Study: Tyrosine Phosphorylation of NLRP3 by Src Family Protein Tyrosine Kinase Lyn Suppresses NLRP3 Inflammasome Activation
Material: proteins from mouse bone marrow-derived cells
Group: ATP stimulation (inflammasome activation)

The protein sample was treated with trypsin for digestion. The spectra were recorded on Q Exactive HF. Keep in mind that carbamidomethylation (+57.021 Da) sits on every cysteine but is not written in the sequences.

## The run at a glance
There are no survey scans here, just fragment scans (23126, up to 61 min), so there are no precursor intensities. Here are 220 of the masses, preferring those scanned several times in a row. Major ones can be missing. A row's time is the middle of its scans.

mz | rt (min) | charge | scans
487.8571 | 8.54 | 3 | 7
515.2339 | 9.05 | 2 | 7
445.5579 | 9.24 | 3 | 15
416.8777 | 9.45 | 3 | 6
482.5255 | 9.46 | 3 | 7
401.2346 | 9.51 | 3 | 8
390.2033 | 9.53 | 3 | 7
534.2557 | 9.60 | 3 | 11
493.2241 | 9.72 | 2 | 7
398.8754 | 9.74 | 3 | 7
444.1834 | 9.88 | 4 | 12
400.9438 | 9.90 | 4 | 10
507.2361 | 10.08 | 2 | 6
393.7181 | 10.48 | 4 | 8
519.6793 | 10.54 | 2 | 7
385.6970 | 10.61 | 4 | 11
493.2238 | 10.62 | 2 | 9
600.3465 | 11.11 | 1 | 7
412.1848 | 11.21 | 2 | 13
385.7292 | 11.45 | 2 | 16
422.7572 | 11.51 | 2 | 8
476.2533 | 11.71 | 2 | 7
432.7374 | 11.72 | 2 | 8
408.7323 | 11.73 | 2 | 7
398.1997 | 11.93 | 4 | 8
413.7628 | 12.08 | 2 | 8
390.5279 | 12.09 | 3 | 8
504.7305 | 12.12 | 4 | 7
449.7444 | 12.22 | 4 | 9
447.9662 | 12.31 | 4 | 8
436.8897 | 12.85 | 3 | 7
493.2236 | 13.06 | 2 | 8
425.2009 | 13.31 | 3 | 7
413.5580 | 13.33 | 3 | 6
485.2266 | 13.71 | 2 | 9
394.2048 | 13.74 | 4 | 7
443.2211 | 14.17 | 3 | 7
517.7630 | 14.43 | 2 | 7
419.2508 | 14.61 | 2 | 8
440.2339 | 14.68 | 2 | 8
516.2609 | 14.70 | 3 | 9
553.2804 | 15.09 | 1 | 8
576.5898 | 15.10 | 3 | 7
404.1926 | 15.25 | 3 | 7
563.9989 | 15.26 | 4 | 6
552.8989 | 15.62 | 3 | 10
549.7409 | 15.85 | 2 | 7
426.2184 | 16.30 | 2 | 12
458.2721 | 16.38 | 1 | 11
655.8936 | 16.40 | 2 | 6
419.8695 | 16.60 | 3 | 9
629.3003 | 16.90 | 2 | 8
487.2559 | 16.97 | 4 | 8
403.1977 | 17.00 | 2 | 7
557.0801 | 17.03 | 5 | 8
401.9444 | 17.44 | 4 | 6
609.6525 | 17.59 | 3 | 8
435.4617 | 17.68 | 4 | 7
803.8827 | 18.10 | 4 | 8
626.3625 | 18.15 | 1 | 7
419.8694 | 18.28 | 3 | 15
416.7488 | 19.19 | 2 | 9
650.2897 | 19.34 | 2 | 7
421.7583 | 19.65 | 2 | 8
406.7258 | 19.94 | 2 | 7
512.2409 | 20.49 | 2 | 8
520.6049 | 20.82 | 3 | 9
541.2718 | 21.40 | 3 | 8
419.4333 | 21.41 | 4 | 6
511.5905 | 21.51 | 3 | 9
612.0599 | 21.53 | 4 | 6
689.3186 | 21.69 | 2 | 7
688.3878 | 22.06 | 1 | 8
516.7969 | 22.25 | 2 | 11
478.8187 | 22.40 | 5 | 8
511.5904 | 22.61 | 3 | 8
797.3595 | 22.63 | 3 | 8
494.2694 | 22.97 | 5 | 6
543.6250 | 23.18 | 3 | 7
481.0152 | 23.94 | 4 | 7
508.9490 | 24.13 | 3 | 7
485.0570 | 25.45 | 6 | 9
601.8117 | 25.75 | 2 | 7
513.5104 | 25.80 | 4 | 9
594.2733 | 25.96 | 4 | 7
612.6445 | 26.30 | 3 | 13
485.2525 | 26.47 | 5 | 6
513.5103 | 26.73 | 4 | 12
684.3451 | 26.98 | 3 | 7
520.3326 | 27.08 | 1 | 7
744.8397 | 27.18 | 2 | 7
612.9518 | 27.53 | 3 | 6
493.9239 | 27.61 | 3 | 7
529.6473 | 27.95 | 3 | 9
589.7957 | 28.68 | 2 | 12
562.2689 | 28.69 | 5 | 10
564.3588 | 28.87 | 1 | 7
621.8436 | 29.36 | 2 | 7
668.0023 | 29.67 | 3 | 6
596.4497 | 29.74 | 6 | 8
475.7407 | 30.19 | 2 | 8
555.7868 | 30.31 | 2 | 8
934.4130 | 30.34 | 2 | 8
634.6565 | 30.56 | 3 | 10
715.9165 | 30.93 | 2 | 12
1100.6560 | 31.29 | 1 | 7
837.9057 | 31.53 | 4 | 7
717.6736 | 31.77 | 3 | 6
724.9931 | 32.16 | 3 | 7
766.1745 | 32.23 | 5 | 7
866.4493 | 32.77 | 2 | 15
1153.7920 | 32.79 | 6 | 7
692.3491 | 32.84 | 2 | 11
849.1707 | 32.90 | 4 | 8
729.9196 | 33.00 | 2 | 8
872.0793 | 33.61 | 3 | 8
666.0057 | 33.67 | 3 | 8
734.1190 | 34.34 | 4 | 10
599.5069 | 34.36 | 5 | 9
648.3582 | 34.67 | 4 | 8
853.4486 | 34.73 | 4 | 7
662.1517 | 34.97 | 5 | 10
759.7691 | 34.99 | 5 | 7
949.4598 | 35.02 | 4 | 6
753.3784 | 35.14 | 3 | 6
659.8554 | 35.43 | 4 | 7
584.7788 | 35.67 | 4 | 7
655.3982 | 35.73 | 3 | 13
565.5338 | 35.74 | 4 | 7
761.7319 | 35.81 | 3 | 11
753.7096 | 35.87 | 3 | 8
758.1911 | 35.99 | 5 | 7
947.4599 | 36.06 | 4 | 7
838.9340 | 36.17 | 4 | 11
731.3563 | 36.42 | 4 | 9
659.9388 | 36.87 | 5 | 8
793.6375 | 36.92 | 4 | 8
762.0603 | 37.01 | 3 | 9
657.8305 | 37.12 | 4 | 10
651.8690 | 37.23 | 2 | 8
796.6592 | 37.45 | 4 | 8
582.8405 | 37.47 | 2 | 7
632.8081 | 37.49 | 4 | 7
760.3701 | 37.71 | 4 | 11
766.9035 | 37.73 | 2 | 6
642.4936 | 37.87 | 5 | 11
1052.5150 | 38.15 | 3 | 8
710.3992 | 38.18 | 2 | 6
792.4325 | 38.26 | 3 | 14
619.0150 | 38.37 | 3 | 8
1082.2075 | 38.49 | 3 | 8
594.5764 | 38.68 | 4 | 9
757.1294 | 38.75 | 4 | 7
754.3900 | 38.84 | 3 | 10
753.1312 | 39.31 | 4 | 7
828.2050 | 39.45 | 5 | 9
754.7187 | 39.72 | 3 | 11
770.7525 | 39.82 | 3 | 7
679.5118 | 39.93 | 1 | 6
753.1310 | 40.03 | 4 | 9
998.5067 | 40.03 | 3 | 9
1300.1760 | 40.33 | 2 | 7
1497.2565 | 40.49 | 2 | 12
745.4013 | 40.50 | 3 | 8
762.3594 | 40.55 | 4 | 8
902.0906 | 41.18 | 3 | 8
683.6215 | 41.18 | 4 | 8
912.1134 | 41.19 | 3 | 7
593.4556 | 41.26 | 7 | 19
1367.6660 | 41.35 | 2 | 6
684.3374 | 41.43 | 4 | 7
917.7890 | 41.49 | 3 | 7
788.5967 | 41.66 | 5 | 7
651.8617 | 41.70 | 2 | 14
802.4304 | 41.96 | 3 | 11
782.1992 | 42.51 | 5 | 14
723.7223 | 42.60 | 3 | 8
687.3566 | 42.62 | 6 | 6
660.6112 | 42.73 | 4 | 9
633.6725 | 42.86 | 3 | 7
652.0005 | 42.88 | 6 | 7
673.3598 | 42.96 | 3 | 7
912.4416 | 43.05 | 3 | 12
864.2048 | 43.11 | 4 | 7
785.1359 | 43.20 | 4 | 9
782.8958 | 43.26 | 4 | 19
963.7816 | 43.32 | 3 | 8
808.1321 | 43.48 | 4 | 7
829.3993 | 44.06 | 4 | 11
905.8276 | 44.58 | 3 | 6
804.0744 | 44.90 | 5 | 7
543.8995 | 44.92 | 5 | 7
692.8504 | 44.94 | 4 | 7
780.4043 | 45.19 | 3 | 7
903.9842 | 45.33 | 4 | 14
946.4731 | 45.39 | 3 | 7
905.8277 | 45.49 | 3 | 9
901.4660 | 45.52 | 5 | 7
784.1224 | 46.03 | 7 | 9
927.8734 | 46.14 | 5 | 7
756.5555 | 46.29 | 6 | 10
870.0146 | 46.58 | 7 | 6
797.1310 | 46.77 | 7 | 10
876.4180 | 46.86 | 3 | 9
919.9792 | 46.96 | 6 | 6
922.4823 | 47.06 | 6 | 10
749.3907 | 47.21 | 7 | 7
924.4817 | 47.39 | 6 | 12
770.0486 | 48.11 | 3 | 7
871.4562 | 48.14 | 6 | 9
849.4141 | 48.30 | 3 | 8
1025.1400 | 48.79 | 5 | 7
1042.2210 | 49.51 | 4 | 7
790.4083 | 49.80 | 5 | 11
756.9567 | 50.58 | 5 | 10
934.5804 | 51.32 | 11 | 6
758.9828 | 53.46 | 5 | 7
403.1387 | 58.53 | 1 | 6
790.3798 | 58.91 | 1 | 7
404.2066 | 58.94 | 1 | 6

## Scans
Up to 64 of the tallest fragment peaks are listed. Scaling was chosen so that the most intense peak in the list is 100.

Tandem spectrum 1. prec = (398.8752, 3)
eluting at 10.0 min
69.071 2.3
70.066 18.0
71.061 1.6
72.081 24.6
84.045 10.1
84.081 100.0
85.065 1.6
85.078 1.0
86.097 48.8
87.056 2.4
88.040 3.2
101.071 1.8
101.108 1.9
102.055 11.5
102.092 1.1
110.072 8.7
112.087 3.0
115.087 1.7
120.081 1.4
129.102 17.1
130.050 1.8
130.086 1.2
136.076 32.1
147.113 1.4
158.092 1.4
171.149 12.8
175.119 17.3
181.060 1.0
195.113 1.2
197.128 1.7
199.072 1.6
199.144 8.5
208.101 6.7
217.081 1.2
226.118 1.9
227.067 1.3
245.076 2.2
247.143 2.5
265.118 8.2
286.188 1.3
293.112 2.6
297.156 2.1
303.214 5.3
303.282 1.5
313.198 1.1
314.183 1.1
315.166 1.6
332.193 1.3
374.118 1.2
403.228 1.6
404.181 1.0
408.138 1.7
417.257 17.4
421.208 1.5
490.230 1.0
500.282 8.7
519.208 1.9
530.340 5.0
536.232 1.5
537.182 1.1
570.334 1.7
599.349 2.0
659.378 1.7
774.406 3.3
ID: KYEDEINKR - 99%
From: Keratin, type II cytoskeletal 1 (KRT1, P04264, Homo sapiens) (or a close relative), a common contaminant
Fragment matches:
84.081  imm. K-NH3
86.097  imm. L/I
136.076  imm. Y
417.257  y3
175.119  y1
102.055  imm. E
84.045  imm. E-H2O
303.214  y2
530.340  y4
774.406  y6
88.040  imm. D
112.087  imm. R-NH3
87.056  imm. N
101.108  a1
519.208  b4-NH3
659.378  y5
408.138  YED internal
421.208  b3
536.232  b4
158.092  y1-NH3
286.188  y2-NH3
374.118  EDE internal
537.182  YEDE internal
404.181  b3-NH3

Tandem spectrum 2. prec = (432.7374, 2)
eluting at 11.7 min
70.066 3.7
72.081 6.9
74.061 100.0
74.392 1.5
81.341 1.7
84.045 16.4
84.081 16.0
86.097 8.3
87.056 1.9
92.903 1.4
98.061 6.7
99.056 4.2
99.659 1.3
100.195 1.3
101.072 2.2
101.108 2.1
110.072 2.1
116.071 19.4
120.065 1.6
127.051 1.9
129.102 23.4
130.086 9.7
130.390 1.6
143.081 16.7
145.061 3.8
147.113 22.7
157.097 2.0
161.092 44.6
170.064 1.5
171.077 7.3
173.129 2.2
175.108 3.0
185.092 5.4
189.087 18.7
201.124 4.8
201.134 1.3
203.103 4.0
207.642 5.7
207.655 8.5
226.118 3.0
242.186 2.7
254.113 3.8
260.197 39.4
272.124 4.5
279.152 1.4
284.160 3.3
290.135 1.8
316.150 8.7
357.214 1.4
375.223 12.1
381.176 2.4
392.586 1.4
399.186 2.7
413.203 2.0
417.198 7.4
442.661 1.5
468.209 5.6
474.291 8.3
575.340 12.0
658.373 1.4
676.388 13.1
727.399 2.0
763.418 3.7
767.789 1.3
ID: TSTTVDLK - 99%
Fragment matches:
74.061  a1
161.092  a2
260.197  y2
129.102  y1-H2O
147.113  y1
189.087  b2
84.081  imm. K-NH3
676.388  y6
375.223  y3
575.340  y5
130.086  y1-NH3
316.150  TVD internal
474.291  y4
86.097  imm. L/I
417.198  TTVD internal
171.077  b2-H2O
72.081  imm. V
185.092  TT-H2O internal
201.124  TV internal
272.124  b3-H2O
203.103  TT internal
763.418  y7
175.108  TT-CO internal
242.186  y2-H2O
173.129  TV-CO internal
101.108  imm. K
290.135  b3
357.214  y3-H2O
658.373  y6-H2O

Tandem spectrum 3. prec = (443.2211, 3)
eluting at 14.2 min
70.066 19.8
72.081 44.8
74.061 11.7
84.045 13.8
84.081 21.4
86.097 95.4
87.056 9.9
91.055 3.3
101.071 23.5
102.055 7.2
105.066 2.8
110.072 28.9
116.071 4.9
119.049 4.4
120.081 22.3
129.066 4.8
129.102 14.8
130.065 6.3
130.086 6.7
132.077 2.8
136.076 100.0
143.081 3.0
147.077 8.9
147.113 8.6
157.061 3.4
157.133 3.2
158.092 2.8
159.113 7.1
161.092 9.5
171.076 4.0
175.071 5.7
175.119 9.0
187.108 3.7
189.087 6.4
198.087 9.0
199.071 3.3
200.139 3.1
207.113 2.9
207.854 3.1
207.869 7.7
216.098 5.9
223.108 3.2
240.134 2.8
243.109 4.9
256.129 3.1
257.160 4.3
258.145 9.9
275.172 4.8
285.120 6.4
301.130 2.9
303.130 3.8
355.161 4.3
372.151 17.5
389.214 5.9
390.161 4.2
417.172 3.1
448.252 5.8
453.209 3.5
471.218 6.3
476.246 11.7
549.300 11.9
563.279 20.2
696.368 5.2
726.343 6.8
ID: SSQSVLYSSNQK - 99%
From: Immunoglobulin kappa chain variable 8-27 (Igkv8-27, A0A0G2JF28)
Fragment matches:
136.076  imm. Y
86.097  imm. L/I
72.081  imm. V
101.071  imm. Q
84.081  imm. K-NH3
563.279  y5
372.151  b4-H2O
129.102  y1-H2O
84.045  imm. Q-NH3
74.061  y1++
476.246  y4
258.145  y2-NH3
87.056  imm. N
198.087  SQ-H2O internal
147.077  a2
147.113  y1
159.113  SV-CO internal
726.343  y6
130.086  y1-NH3
285.120  b3-H2O
471.218  b5-H2O
389.214  y3
216.098  SQ internal
175.071  b2
243.109  NQ internal
275.172  y2
257.160  y2-H2O
355.161  y6-NH3++
390.161  b4
303.130  b3
187.108  SV internal
157.061  b2-H2O
417.172  SSNQ internal

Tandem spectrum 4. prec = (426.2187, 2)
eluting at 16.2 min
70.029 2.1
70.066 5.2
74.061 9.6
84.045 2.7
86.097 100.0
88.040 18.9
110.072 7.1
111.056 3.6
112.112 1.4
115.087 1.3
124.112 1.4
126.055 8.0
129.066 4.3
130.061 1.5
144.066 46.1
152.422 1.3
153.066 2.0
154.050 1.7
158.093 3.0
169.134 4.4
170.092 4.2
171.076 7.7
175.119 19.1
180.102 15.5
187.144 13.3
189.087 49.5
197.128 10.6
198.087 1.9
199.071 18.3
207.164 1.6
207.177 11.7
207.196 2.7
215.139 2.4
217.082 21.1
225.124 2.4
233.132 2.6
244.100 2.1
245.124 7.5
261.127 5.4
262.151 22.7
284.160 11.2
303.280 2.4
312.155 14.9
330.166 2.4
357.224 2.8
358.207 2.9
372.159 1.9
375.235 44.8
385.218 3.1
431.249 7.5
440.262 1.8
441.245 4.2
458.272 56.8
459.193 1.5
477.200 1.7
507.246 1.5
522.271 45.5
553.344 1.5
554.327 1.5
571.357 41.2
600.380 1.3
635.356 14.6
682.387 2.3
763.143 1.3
ID: DTLM(+15.99)ISR - 99%
Fragment matches:
86.097  imm. L/I
458.272  y4-CH4SO
189.087  a2
522.271  y4
375.235  y3
571.357  y5-CH4SO
262.151  y2
217.082  b2
175.119  y1
88.040  a1
199.071  b2-H2O
312.155  b3-H2O
635.356  y5
187.144  TL-CO internal
197.128  TL-H2O internal
74.061  imm. T
245.124  y2-NH3
261.127  LM(+15.99) internal
158.093  y1-NH3
358.207  y3-NH3
357.224  y3-H2O
233.132  LM(+15.99)-CO internal
215.139  TL internal
330.166  b3
477.200  b4
459.193  b4-H2O

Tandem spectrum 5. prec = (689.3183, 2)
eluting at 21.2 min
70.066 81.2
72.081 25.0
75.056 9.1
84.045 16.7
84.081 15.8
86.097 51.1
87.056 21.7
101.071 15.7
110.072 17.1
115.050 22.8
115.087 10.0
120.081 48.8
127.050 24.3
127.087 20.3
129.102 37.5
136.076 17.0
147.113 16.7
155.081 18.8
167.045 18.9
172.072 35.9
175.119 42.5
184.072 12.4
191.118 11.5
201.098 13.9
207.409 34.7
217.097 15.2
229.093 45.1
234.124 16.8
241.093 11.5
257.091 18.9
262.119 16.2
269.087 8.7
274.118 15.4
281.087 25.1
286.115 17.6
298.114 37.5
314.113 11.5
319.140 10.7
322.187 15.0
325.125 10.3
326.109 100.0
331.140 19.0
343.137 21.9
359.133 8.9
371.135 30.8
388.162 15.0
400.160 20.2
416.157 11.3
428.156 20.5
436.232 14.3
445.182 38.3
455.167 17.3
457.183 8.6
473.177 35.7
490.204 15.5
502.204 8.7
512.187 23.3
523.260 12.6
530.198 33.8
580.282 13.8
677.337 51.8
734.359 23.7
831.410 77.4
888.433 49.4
ID: GGGGNFGPGPGSNFR - 99%
From: Heterogeneous nuclear ribonucleoproteins A2/B1 (Hnrnpa2b1, O88569)
Fragment matches:
326.109  b5-NH3
70.066  imm. P
831.410  y8
677.337  y6
888.433  y9
120.081  imm. F
229.093  b4
175.119  y1
172.072  b3
473.177  b6-NH3
530.198  b7-NH3
734.359  y7
115.050  b2
343.137  b5
87.056  a2
127.087  GP-CO internal
155.081  GP internal
286.115  GGGN internal
234.124  NF-CO internal
262.119  NF internal
490.204  b6
322.187  y2
436.232  y3
201.098  a4
580.282  y5
523.260  y4
319.140  GNF internal
325.125  b5-H2O

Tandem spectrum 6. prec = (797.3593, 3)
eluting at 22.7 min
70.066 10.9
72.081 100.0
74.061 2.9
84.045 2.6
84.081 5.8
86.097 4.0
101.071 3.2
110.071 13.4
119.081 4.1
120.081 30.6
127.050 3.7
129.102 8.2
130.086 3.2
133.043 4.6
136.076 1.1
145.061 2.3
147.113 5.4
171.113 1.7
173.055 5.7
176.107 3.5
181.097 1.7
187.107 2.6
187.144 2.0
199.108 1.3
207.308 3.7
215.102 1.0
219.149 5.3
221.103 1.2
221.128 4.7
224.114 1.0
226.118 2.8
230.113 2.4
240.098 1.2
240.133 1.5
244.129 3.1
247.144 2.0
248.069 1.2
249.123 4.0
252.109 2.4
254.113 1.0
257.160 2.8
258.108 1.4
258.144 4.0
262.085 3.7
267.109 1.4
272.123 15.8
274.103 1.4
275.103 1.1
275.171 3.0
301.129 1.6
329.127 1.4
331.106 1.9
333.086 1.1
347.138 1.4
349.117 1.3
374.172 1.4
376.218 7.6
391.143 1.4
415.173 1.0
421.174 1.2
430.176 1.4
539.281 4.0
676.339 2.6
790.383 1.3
ID: GDVFTCSVM(+15.99)HEALHNHYTQK - 90%
Fragment matches:
72.081  imm. V
120.081  imm. F
272.123  b3
110.071  imm. H
129.102  y1-H2O
376.218  y3
84.081  imm. K-NH3
173.055  b2
147.113  y1
219.149  VF-CO internal
221.128  FT-CO internal
133.043  imm. C(cam)
249.123  FT internal
258.144  y2-NH3
539.281  y4
86.097  imm. L/I
262.085  TC internal
130.086  y1-NH3
101.071  imm. Q
244.129  a3
275.171  y2
74.061  y1++
257.160  y2-H2O
187.107  SV internal
676.339  y5
84.045  imm. E-H2O
230.113  TQ internal
252.109  HN internal
145.061  a2
247.144  VF internal
331.106  TCS-H2O internal
301.129  HY internal
347.138  CSV internal
329.127  CSV-H2O internal
267.109  HE internal
790.383  y6
349.117  TCS internal
248.069  CS internal
136.076  imm. Y
215.102  DV internal
415.173  NHY internal
254.113  b3-H2O
224.114  HN-CO internal

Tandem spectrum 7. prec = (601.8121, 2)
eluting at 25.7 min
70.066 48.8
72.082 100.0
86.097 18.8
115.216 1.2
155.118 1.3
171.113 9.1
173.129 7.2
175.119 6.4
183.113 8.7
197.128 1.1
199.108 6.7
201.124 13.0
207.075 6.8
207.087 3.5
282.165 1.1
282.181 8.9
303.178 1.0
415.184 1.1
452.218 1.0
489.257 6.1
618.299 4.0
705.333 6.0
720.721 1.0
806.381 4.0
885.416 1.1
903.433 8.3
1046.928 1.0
ID: LSVPTSEWQR - 99%
Fragment matches:
72.082  imm. V
70.066  imm. P
86.097  imm. L/I
201.124  b2
171.113  PT-CO internal
282.181  b3-H2O
183.113  b2-H2O
903.433  y7
173.129  a2
199.108  PT internal
175.119  y1
489.257  y3
705.333  y5
806.381  y6
618.299  y4
415.184  PTSE internal
885.416  y7-H2O
197.128  VP internal
303.178  y2
452.218  y7++

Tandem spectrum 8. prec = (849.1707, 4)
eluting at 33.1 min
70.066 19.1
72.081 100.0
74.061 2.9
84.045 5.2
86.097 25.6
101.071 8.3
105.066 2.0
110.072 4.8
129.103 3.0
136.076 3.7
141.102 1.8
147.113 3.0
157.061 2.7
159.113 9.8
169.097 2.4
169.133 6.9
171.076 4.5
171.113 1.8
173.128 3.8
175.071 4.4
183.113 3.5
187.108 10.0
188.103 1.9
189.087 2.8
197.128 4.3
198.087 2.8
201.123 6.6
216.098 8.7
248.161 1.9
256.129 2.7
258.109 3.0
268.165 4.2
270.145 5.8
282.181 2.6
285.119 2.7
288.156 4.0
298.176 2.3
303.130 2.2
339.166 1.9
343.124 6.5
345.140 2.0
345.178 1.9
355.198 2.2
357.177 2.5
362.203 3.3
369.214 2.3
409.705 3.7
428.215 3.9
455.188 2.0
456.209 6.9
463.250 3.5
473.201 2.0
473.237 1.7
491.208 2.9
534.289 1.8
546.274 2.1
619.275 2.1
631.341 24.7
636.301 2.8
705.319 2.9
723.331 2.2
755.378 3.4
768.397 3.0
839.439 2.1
ID: QSSGLYSLSSVVSVTSSSQPVTCNVAHPATNTK - 90%
Fragment matches:
72.081  imm. V
86.097  imm. L/I
631.341  y6
70.066  imm. P
187.108  SV internal
159.113  SV-CO internal
216.098  b2
101.071  a1
456.209  b5-NH3
169.133  PV-CO internal
201.123  SL internal
343.124  b4-NH3
270.145  PAT internal
84.045  imm. Q-NH3
110.072  imm. H
171.076  TS-H2O internal
175.071  SS internal
197.128  PV internal
288.156  SLS internal
173.128  SL-CO internal
136.076  imm. Y
183.113  SL-H2O internal
463.250  y4
755.378  y14++
362.203  y3
768.397  y7
129.103  y1-H2O
147.113  y1
74.061  y1++
705.319  b7-H2O
189.087  TS internal
198.087  b2-H2O
636.301  b6
285.119  b3-H2O
157.061  SS-H2O internal
169.097  PA internal
298.176  PVT internal
303.130  b3
723.331  b7
619.275  b6-NH3
839.439  y8
248.161  y2
345.178  y3-NH3
188.103  a2
171.113  GL internal
534.289  y5
141.102  PA-CO internal
473.237  b5

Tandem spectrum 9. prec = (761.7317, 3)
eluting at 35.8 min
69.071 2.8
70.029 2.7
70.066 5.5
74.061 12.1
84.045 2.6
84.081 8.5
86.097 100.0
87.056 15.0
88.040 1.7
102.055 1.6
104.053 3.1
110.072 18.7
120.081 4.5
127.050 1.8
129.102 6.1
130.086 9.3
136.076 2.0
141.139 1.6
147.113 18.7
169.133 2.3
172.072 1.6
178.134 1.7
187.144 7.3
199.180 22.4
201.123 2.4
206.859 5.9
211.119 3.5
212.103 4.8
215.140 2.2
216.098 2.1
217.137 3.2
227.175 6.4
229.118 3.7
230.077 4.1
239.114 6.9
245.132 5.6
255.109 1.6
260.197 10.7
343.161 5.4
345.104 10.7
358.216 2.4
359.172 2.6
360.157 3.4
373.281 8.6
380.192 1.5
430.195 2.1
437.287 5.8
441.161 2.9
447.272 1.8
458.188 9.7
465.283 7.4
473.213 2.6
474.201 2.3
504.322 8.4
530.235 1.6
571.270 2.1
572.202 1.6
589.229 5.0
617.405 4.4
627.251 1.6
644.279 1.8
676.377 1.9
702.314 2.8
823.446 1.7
ID: IITHPNFNGNTLDNDIMLIK - 90%
From: Trypsin (P00761, Sus scrofa), a common contaminant
Fragment matches:
86.097  imm. L/I
199.180  a2
110.072  imm. H
147.113  y1
87.056  imm. N
74.061  y1++
260.197  y2
345.104  DND internal
458.188  LDND internal
130.086  y1-NH3
373.281  y3
84.081  imm. K-NH3
504.322  y4
465.283  b4
187.144  y3++
239.114  TH internal
227.175  b2
129.102  y1-H2O
437.287  a4
245.132  IM internal
70.066  imm. P
343.161  LDN internal
212.103  PN internal
120.081  imm. F
617.405  y5
230.077  DN internal
229.118  LD internal
211.119  TH-CO internal
360.157  DIM internal
217.137  IM-CO internal
104.053  imm. M
359.172  PNF internal
473.213  PNFN internal
358.216  IML internal
201.123  LD-CO internal
474.201  NDIM internal
215.140  IT internal
216.098  NT internal
676.377  b6
447.272  b4-H2O
644.279  PNFNGN internal
823.446  b7
88.040  imm. D
172.072  NG internal
530.235  PNFNG internal

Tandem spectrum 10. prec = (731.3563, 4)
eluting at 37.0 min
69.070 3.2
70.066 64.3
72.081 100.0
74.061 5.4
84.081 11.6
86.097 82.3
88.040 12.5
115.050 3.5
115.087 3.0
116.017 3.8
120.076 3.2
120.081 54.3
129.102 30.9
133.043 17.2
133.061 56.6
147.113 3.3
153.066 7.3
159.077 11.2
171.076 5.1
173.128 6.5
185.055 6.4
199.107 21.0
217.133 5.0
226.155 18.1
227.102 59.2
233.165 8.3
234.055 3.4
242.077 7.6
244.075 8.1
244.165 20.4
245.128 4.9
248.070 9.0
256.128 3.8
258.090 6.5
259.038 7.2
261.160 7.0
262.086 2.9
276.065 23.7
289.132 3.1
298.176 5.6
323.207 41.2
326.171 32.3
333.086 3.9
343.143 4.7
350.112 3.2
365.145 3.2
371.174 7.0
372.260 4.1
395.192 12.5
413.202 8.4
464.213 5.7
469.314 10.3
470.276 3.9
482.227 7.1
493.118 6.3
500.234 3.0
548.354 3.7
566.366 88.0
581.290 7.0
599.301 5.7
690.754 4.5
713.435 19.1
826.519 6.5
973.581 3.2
ID: DCGCKPCICTVPEVSSVFIFPPKPK - 90%
From: Ig gamma-1 chain C region secreted form (Ighg1, P01868)
Fragment matches:
72.081  imm. V
566.366  y5
86.097  imm. L/I
70.066  imm. P
227.102  PE internal
120.081  imm. F
323.207  PPK internal
326.171  VPE internal
129.102  y1-H2O
276.065  b2
199.107  PE-CO internal
244.165  y2
713.435  y6
226.155  y2-H2O
133.043  imm. C(cam)
88.040  a1
84.081  imm. K-NH3
469.314  y4
248.070  a2
413.202  PEVS internal
233.165  FI-CO internal
244.075  CT-H2O internal
261.160  FI internal
371.174  PCI internal
826.519  y7
258.090  PC internal
493.118  b4
599.301  PEVSSV internal
298.176  TVP internal
74.061  y1++
217.133  FP-CO internal
245.128  FP internal
372.260  y3
470.276  FPPK internal
333.086  b3
147.113  y1
973.581  y8
289.132  CK internal
500.234  PEVSS internal
262.086  CT internal

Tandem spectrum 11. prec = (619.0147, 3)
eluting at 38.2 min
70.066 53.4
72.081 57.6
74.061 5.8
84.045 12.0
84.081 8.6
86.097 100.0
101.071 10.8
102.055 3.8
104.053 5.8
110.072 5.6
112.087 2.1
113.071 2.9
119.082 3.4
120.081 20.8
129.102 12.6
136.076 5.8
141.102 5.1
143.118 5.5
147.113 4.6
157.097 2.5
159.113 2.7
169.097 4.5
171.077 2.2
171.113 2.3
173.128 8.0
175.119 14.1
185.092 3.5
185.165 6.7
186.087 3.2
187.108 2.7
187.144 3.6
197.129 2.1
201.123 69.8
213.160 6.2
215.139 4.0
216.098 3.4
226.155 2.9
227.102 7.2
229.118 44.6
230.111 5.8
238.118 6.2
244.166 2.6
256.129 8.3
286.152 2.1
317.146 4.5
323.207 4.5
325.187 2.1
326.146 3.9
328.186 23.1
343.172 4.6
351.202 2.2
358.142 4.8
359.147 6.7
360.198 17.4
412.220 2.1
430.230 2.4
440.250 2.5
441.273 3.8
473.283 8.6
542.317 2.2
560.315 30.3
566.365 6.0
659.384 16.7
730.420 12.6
ID: DIVLTQSPASLAVSLGQR - 99%
From: Ig kappa chain V-III region PC 2880/PC 1229 (P01654)
Fragment matches:
86.097  imm. L/I
201.123  a2
72.081  imm. V
70.066  imm. P
229.118  b2
560.315  y5
328.186  b3
360.198  y3
659.384  y6
175.119  y1
730.420  y7
84.045  imm. Q-NH3
101.071  imm. Q
473.283  y4
256.129  SPA internal
185.165  IV-CO internal
213.160  IV internal
238.118  SPA-H2O internal
230.111  TQ internal
74.061  imm. T
143.118  AV-CO internal
141.102  PA-CO internal
343.172  y3-NH3
317.146  TQS internal
169.097  PA internal
215.139  LT internal
441.273  b4
187.144  LT-CO internal
185.092  SP internal
216.098  QS internal
186.087  GQ internal
187.108  VS internal
159.113  VS-CO internal
157.097  SP-CO internal
440.250  PASLA internal
430.230  LTQS internal
171.113  AV internal
542.317  b5
197.129  LT-H2O internal
112.087  imm. R-NH3
286.152  y2-NH3

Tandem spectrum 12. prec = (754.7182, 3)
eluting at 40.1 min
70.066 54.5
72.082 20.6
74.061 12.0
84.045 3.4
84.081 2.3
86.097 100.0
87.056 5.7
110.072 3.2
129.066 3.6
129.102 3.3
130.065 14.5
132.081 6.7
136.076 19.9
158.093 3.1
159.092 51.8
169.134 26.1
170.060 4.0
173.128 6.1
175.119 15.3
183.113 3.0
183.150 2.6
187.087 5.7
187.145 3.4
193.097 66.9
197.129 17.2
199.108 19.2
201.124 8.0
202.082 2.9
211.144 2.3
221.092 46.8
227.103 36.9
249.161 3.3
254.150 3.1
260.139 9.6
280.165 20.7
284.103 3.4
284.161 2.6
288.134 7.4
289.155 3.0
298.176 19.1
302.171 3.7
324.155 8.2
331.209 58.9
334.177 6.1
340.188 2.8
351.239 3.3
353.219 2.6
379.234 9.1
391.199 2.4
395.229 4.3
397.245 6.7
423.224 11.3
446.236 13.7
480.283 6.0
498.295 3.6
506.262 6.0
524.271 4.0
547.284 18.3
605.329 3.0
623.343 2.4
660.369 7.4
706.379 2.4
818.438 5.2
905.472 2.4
ID: GYLPEPVTVTWNSGTLTN(+0.98)GVR - 90%
Fragment matches:
86.097  imm. L/I
193.097  a2
331.209  y3
70.066  imm. P
159.092  imm. W
221.092  b2
227.103  PE internal
169.134  PV-CO internal
280.165  PVT-H2O internal
72.082  imm. V
136.076  imm. Y
199.108  PE-CO internal
298.176  PVT internal
547.284  y5
197.129  PV internal
175.119  y1
446.236  y4
74.061  imm. T
423.224  PEPV internal
260.139  TW-CO internal
324.155  PEP internal
201.124  VT internal
660.369  y6
288.134  TW internal
397.245  PVTV internal
173.128  VT-CO internal
334.177  b3
87.056  imm. N
818.438  y8
524.271  PEPVT internal
302.171  TVT internal
498.295  PVTVT internal
84.045  imm. E-H2O
158.093  y1-NH3
183.113  VT-H2O internal
202.082  NS internal
340.188  LPE internal
183.150  LP-CO internal
284.161  TVT-H2O internal
623.343  PEPVTV internal
905.472  y9
211.144  LP internal

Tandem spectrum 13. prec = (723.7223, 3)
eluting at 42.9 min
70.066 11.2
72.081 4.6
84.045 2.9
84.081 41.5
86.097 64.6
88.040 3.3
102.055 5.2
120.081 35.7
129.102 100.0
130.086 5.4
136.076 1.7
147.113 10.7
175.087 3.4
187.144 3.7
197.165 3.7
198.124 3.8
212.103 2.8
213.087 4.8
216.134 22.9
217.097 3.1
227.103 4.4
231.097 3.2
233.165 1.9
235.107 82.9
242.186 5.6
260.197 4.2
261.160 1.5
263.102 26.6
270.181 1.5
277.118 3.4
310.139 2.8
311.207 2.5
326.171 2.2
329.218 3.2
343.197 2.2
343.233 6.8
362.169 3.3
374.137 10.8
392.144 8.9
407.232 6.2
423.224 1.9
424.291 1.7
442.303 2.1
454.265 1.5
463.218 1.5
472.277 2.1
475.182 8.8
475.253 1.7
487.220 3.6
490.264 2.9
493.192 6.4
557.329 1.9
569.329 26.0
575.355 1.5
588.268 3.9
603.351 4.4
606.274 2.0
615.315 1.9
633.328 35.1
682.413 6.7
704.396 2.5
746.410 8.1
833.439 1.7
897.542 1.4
ID: DFETLKVDFLSKLPEM(+15.99)LK - 99%
From: Glutathione S-transferase class-mu 26 kDa isozyme (P08515, Schistosoma japonicum)
Fragment matches:
129.102  y1-H2O
235.107  a2
86.097  imm. L/I
84.081  imm. K-NH3
120.081  imm. F
633.328  y5
263.102  b2
569.329  y5-CH4SO
216.134  SK internal
70.066  imm. P
374.137  b3-H2O
147.113  y1
392.144  b3
475.182  b4-H2O
746.410  y6
343.233  y3-CH4SO
682.413  y6-CH4SO
493.192  b4
407.232  y3
242.186  y2-H2O
130.086  y1-NH3
102.055  imm. E
213.087  ET-H2O internal
72.081  imm. V
227.103  PE internal
260.197  y2
588.268  b5-H2O
198.124  SK-H2O internal
487.220  LPEM(+15.99) internal
277.118  FE internal
88.040  a1
362.169  VDF internal
329.218  LSK internal
231.097  ET internal
490.264  KVDF internal
84.045  imm. E-H2O
311.207  LSK-H2O internal
343.197  KVD internal
442.303  TLKV internal
472.277  y4-CH4SO
606.274  b5
615.315  y5-H2O
233.165  FL-CO internal
475.253  VDFL internal
833.439  b7
261.160  FL internal
463.218  DFLS internal
897.542  y8-CH4SO

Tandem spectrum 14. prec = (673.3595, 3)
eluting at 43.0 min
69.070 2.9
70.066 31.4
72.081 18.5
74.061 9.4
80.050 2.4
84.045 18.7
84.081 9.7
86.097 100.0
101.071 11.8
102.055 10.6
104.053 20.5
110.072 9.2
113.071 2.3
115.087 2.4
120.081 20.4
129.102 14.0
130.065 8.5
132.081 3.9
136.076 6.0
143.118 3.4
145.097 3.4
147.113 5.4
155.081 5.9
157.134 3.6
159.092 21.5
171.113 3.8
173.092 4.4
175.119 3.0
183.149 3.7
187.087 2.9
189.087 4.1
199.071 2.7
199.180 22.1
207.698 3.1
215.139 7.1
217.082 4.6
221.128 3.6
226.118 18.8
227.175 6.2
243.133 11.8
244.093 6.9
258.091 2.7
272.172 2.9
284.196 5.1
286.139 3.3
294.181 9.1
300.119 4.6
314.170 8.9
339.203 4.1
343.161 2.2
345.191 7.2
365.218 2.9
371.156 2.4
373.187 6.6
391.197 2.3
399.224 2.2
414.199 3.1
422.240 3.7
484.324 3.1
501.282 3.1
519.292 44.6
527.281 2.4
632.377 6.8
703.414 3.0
ID: IIGLDQVAGMSETALPGAFK - 90%
From: Myosin-9 (Myh9, Q8VDD5)
Fragment matches:
86.097  imm. L/I
519.292  y5
70.066  imm. P
199.180  a2
104.053  imm. M
120.081  imm. F
226.118  PGA internal
84.045  imm. E-H2O
72.081  imm. V
129.102  y1-H2O
101.071  imm. Q
102.055  imm. E
84.081  imm. K-NH3
74.061  y1++
294.181  y2
244.093  DQ internal
632.377  y6
373.187  PGAF internal
227.175  b2
155.081  PG internal
147.113  y1
284.196  b3
217.082  SE internal
173.092  TA internal
189.087  SE-CO internal
339.203  ALPG internal
171.113  IG internal
422.240  y4
145.097  TA-CO internal
143.118  IG-CO internal
286.139  GLD internal
414.199  GLDQ internal
703.414  y7
365.218  y3
199.071  SE-H2O internal
399.224  IGLD internal
343.161  DQV internal

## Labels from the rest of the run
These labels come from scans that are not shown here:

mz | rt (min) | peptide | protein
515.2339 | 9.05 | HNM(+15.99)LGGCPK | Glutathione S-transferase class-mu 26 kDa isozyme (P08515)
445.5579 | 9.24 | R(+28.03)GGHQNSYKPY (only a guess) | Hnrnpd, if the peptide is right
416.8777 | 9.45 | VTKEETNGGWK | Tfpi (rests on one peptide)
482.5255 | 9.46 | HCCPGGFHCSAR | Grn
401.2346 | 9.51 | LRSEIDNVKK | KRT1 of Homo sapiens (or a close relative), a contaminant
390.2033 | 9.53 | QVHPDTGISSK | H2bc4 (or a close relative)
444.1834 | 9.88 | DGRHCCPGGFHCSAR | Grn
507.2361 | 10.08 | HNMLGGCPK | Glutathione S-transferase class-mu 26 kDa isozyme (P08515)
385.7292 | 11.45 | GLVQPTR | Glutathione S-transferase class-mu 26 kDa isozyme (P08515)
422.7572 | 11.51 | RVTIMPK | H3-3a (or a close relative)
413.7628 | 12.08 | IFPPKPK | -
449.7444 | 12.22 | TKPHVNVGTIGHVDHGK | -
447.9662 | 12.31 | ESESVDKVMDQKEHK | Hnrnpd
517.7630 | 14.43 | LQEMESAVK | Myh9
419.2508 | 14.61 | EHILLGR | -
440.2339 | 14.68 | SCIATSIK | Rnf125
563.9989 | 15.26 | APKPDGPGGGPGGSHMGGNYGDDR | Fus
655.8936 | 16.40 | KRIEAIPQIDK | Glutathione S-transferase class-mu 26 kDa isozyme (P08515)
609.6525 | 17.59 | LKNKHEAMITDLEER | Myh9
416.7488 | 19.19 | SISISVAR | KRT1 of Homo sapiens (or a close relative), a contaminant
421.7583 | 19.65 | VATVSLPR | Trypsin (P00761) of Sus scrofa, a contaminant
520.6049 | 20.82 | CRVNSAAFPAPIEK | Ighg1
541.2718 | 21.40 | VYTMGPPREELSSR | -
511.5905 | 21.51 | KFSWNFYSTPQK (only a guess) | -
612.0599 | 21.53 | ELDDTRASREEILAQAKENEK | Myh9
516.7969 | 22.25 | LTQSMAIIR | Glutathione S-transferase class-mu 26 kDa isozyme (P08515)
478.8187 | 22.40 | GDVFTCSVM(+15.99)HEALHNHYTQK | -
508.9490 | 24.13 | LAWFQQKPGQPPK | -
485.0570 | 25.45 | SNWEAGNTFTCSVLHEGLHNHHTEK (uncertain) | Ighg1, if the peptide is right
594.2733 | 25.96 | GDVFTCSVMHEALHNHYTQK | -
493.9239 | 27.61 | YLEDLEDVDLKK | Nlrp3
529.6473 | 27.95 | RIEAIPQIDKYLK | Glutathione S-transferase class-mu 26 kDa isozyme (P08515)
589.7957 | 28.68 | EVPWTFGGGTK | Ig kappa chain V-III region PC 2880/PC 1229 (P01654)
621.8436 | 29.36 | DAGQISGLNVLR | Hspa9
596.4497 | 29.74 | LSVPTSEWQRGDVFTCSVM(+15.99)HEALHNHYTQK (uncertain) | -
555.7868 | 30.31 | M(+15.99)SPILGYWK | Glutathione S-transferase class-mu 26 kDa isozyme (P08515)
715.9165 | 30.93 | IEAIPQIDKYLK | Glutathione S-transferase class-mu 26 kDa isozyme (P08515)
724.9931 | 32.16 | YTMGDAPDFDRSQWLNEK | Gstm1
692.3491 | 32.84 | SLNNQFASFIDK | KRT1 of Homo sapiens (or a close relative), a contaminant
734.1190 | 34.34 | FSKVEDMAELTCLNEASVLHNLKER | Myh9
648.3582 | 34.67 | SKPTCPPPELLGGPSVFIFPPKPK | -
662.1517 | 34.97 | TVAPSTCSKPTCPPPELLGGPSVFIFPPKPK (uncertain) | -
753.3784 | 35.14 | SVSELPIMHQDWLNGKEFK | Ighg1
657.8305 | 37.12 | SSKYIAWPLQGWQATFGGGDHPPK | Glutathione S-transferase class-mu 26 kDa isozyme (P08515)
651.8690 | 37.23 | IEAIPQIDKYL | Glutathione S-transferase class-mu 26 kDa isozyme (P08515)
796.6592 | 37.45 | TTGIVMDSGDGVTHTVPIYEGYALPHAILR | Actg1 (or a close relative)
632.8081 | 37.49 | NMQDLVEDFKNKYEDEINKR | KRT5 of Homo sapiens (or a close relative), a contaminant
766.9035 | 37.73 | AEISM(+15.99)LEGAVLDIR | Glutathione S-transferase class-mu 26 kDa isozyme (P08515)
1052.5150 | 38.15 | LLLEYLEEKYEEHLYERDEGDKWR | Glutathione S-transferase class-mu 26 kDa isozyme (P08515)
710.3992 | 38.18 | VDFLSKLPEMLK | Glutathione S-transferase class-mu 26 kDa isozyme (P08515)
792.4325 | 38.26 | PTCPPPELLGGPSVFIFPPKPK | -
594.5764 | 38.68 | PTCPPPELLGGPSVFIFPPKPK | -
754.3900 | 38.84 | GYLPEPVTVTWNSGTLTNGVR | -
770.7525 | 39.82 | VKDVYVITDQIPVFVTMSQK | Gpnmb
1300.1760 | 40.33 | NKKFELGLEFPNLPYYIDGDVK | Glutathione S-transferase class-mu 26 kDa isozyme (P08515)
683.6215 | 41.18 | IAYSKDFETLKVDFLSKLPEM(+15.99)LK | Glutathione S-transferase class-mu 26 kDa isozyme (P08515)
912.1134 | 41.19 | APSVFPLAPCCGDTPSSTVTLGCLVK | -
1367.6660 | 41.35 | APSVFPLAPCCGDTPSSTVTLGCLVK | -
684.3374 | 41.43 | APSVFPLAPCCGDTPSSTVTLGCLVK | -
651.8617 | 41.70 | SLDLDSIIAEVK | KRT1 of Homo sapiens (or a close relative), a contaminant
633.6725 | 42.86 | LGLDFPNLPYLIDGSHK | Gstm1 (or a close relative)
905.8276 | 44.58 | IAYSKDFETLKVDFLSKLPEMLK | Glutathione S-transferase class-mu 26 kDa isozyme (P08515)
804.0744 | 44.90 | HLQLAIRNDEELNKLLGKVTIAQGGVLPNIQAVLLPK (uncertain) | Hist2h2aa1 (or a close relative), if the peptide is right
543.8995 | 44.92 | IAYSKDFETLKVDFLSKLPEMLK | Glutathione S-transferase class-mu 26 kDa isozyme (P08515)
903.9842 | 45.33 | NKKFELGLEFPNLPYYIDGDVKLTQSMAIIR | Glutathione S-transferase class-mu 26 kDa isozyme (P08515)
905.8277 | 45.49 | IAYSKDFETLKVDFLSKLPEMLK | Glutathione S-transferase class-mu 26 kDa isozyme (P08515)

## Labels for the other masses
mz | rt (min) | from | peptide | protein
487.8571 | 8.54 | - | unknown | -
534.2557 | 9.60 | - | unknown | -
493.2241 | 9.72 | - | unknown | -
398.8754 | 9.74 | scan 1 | KYEDEINKR | KRT1 of Homo sapiens (or a close relative), a contaminant
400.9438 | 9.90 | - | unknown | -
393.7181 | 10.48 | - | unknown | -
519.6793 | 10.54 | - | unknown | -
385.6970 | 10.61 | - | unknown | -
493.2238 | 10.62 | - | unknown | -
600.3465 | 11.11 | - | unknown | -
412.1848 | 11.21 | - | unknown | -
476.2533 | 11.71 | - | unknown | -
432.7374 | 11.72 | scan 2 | TSTTVDLK | -
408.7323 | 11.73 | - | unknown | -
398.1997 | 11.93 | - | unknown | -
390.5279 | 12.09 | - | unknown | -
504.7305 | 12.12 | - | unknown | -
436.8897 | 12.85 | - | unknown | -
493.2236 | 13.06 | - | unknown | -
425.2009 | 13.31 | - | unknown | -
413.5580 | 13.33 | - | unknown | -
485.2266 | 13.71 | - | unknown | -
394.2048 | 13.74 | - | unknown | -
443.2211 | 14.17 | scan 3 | SSQSVLYSSNQK | Igkv8-27
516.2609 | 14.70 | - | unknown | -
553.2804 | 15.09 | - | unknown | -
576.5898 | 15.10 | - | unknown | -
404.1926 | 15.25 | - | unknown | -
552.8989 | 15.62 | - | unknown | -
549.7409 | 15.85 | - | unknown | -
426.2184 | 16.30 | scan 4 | DTLM(+15.99)ISR | -
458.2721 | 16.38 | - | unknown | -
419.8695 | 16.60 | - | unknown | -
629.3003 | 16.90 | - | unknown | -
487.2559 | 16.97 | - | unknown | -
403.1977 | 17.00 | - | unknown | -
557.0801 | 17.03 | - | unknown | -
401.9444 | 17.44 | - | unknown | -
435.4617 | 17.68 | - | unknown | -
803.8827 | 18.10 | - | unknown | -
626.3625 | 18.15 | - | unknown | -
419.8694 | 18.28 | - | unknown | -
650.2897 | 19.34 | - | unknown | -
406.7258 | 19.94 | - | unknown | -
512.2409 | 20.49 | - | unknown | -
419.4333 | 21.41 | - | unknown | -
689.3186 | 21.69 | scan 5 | GGGGNFGPGPGSNFR | Hnrnpa2b1
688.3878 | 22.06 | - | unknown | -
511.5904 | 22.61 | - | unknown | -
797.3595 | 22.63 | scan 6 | GDVFTCSVM(+15.99)HEALHNHYTQK | -
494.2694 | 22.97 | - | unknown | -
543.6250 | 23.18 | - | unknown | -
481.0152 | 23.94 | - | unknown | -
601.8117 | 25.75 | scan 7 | LSVPTSEWQR | -
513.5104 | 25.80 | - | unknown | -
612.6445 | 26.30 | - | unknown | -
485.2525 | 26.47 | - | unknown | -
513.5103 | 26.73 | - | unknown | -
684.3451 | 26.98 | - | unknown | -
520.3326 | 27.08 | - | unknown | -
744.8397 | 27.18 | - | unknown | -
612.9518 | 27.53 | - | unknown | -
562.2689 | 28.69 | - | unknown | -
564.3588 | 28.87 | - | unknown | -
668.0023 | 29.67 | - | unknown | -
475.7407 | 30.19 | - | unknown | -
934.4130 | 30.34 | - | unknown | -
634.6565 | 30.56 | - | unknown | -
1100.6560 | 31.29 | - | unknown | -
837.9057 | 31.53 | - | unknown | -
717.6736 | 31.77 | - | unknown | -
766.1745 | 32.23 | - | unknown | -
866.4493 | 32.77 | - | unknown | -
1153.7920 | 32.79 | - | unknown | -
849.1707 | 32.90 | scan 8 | QSSGLYSLSSVVSVTSSSQPVTCNVAHPATNTK | -
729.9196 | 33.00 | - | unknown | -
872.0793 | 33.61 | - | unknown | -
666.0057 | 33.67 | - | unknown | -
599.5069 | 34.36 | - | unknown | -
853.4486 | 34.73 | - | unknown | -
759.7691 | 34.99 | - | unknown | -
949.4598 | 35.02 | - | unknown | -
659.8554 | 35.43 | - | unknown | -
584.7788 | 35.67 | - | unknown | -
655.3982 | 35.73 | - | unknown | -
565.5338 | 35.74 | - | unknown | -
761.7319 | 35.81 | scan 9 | IITHPNFNGNTLDNDIMLIK | Trypsin (P00761) of Sus scrofa, a contaminant
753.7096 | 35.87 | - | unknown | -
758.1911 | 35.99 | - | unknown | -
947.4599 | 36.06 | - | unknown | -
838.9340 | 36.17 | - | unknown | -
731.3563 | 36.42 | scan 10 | DCGCKPCICTVPEVSSVFIFPPKPK | Ighg1
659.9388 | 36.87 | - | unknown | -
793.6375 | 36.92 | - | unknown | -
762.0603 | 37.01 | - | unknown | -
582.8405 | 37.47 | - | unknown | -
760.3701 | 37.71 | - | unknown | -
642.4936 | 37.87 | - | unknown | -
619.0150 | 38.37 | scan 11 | DIVLTQSPASLAVSLGQR | Ig kappa chain V-III region PC 2880/PC 1229 (P01654)
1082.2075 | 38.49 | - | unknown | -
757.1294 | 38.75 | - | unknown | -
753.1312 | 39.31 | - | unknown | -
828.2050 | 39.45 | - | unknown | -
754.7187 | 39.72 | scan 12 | GYLPEPVTVTWNSGTLTN(+0.98)GVR | -
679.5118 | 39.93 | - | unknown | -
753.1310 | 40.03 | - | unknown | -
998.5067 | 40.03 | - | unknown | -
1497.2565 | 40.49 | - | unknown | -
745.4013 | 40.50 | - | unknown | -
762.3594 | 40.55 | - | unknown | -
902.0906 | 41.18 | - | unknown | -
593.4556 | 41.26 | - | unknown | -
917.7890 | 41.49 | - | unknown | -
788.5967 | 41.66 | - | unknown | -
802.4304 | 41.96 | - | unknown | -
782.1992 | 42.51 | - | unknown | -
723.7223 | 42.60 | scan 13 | DFETLKVDFLSKLPEM(+15.99)LK | Glutathione S-transferase class-mu 26 kDa isozyme (P08515)
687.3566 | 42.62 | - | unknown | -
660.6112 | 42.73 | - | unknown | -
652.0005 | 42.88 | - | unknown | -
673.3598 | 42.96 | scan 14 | IIGLDQVAGMSETALPGAFK | Myh9
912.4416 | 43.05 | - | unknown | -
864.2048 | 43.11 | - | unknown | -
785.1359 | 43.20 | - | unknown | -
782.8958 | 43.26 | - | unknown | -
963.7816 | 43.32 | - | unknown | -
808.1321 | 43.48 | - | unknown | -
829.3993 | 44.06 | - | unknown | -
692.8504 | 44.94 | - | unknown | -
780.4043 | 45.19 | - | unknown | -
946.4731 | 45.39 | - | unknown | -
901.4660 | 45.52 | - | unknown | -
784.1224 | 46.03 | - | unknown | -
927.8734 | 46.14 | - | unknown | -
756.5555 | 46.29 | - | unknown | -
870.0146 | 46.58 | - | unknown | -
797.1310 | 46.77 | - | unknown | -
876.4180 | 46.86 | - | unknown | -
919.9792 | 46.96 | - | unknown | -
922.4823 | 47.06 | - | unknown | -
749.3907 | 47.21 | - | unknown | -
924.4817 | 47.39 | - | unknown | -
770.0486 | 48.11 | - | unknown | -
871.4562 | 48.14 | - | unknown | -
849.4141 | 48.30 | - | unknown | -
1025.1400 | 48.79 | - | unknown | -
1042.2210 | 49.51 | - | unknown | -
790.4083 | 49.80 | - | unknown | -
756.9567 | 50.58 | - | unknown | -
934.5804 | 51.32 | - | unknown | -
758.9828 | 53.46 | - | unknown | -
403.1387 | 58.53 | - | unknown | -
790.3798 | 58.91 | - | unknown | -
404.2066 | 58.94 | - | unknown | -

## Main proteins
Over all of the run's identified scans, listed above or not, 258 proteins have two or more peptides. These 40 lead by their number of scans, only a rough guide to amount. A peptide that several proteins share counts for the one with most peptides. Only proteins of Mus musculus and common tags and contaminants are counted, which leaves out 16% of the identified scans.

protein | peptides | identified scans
Glutathione S-transferase class-mu 26 kDa isozyme (P08515, Schistosoma japonicum) | 75 | 881
Myosin-9 (Myh9, Q8VDD5) | 187 | 473
Keratin, type II cytoskeletal 1 (KRT1, P04264, Homo sapiens), a common contaminant | 58 | 227
Ig gamma-1 chain C region secreted form (Ighg1, P01868) | 26 | 166
Actin, cytoplasmic 2 (Actg1, P63260) | 39 | 157
Heterogeneous nuclear ribonucleoprotein A3 (Hnrnpa3, Q8BG05) | 38 | 151
Vimentin (Vim, P20152) | 56 | 146
Tyrosine-protein kinase Lyn (Lyn, P25911) | 46 | 112
Heterogeneous nuclear ribonucleoproteins A2/B1 (Hnrnpa2b1, O88569) | 36 | 106
Trypsin (P00761, Sus scrofa), a common contaminant | 15 | 97
Keratin, type I cytoskeletal 10 (KRT10, P13645, Homo sapiens), a common contaminant | 38 | 95
Keratin, type I cytoskeletal 9 (KRT9, P35527, Homo sapiens), a common contaminant | 34 | 94
Progranulin (Grn, P28798) | 33 | 83
Keratin, type II cytoskeletal 2 epidermal (KRT2, P35908, Homo sapiens), a common contaminant | 33 | 83
Myosin-10 (Myh10, Q61879) | 51 | 81
NACHT, LRR and PYD domains-containing protein 3 (Nlrp3, Q8R4B8) | 19 | 63
Galectin-3-binding protein (Lgals3bp, Q07797) | 25 | 58
Glyceraldehyde-3-phosphate dehydrogenase (Gapdh, P16858) | 17 | 53
Heterogeneous nuclear ribonucleoprotein U (Hnrnpu, Q8VEK3) | 27 | 50
Heterogeneous nuclear ribonucleoprotein A/B (Hnrnpab, Q99020) | 22 | 49
Glutathione S-transferase Mu 1 (Gstm1, P10649) | 21 | 49
RNA-binding protein FUS (Fus, P56959) | 19 | 47
Heterogeneous nuclear ribonucleoprotein D0 (Hnrnpd, Q60668) | 16 | 47
Histone H4 (H4c1, P62806) | 15 | 47
Histone H2B type 1-C/E/G (H2bc4, Q6ZWY9) (or a close relative) | 10 | 47
Nucleolysin TIAR (Tial1, P70318) | 20 | 45
Poly [ADP-ribose] polymerase 1 (Parp1, P11103) | 24 | 44
Tubulin beta-5 chain (Tubb5, P99024) | 23 | 44
Keratin, type II cytoskeletal 5 (KRT5, P13647, Homo sapiens), a common contaminant | 25 | 42
Stress-70 protein, mitochondrial (Hspa9, P38647) | 19 | 42
Macrophage mannose receptor 1 (Mrc1, Q61830) | 31 | 41
Albumin (ALB, P02769, Bos taurus), a common contaminant | 26 | 41
Heterogeneous nuclear ribonucleoprotein H (Hnrnph1, O35737) | 20 | 41
ATP-dependent RNA helicase DDX3X (Ddx3x, Q62167) | 26 | 39
Heat shock cognate 71 kDa protein (Hspa8, P63017) | 19 | 37
Endoplasmic reticulum chaperone BiP (Hspa5, P20029) | 22 | 36
ATP-dependent RNA helicase A (Dhx9, O70133) | 28 | 35
Galectin-3 (Lgals3, P16110) | 10 | 35
Immunoglobulin kappa chain variable 8-27 (Igkv8-27, A0A0G2JF28) | 5 | 34
Immunoglobulin kappa constant (Igkc, P01837) | 13 | 33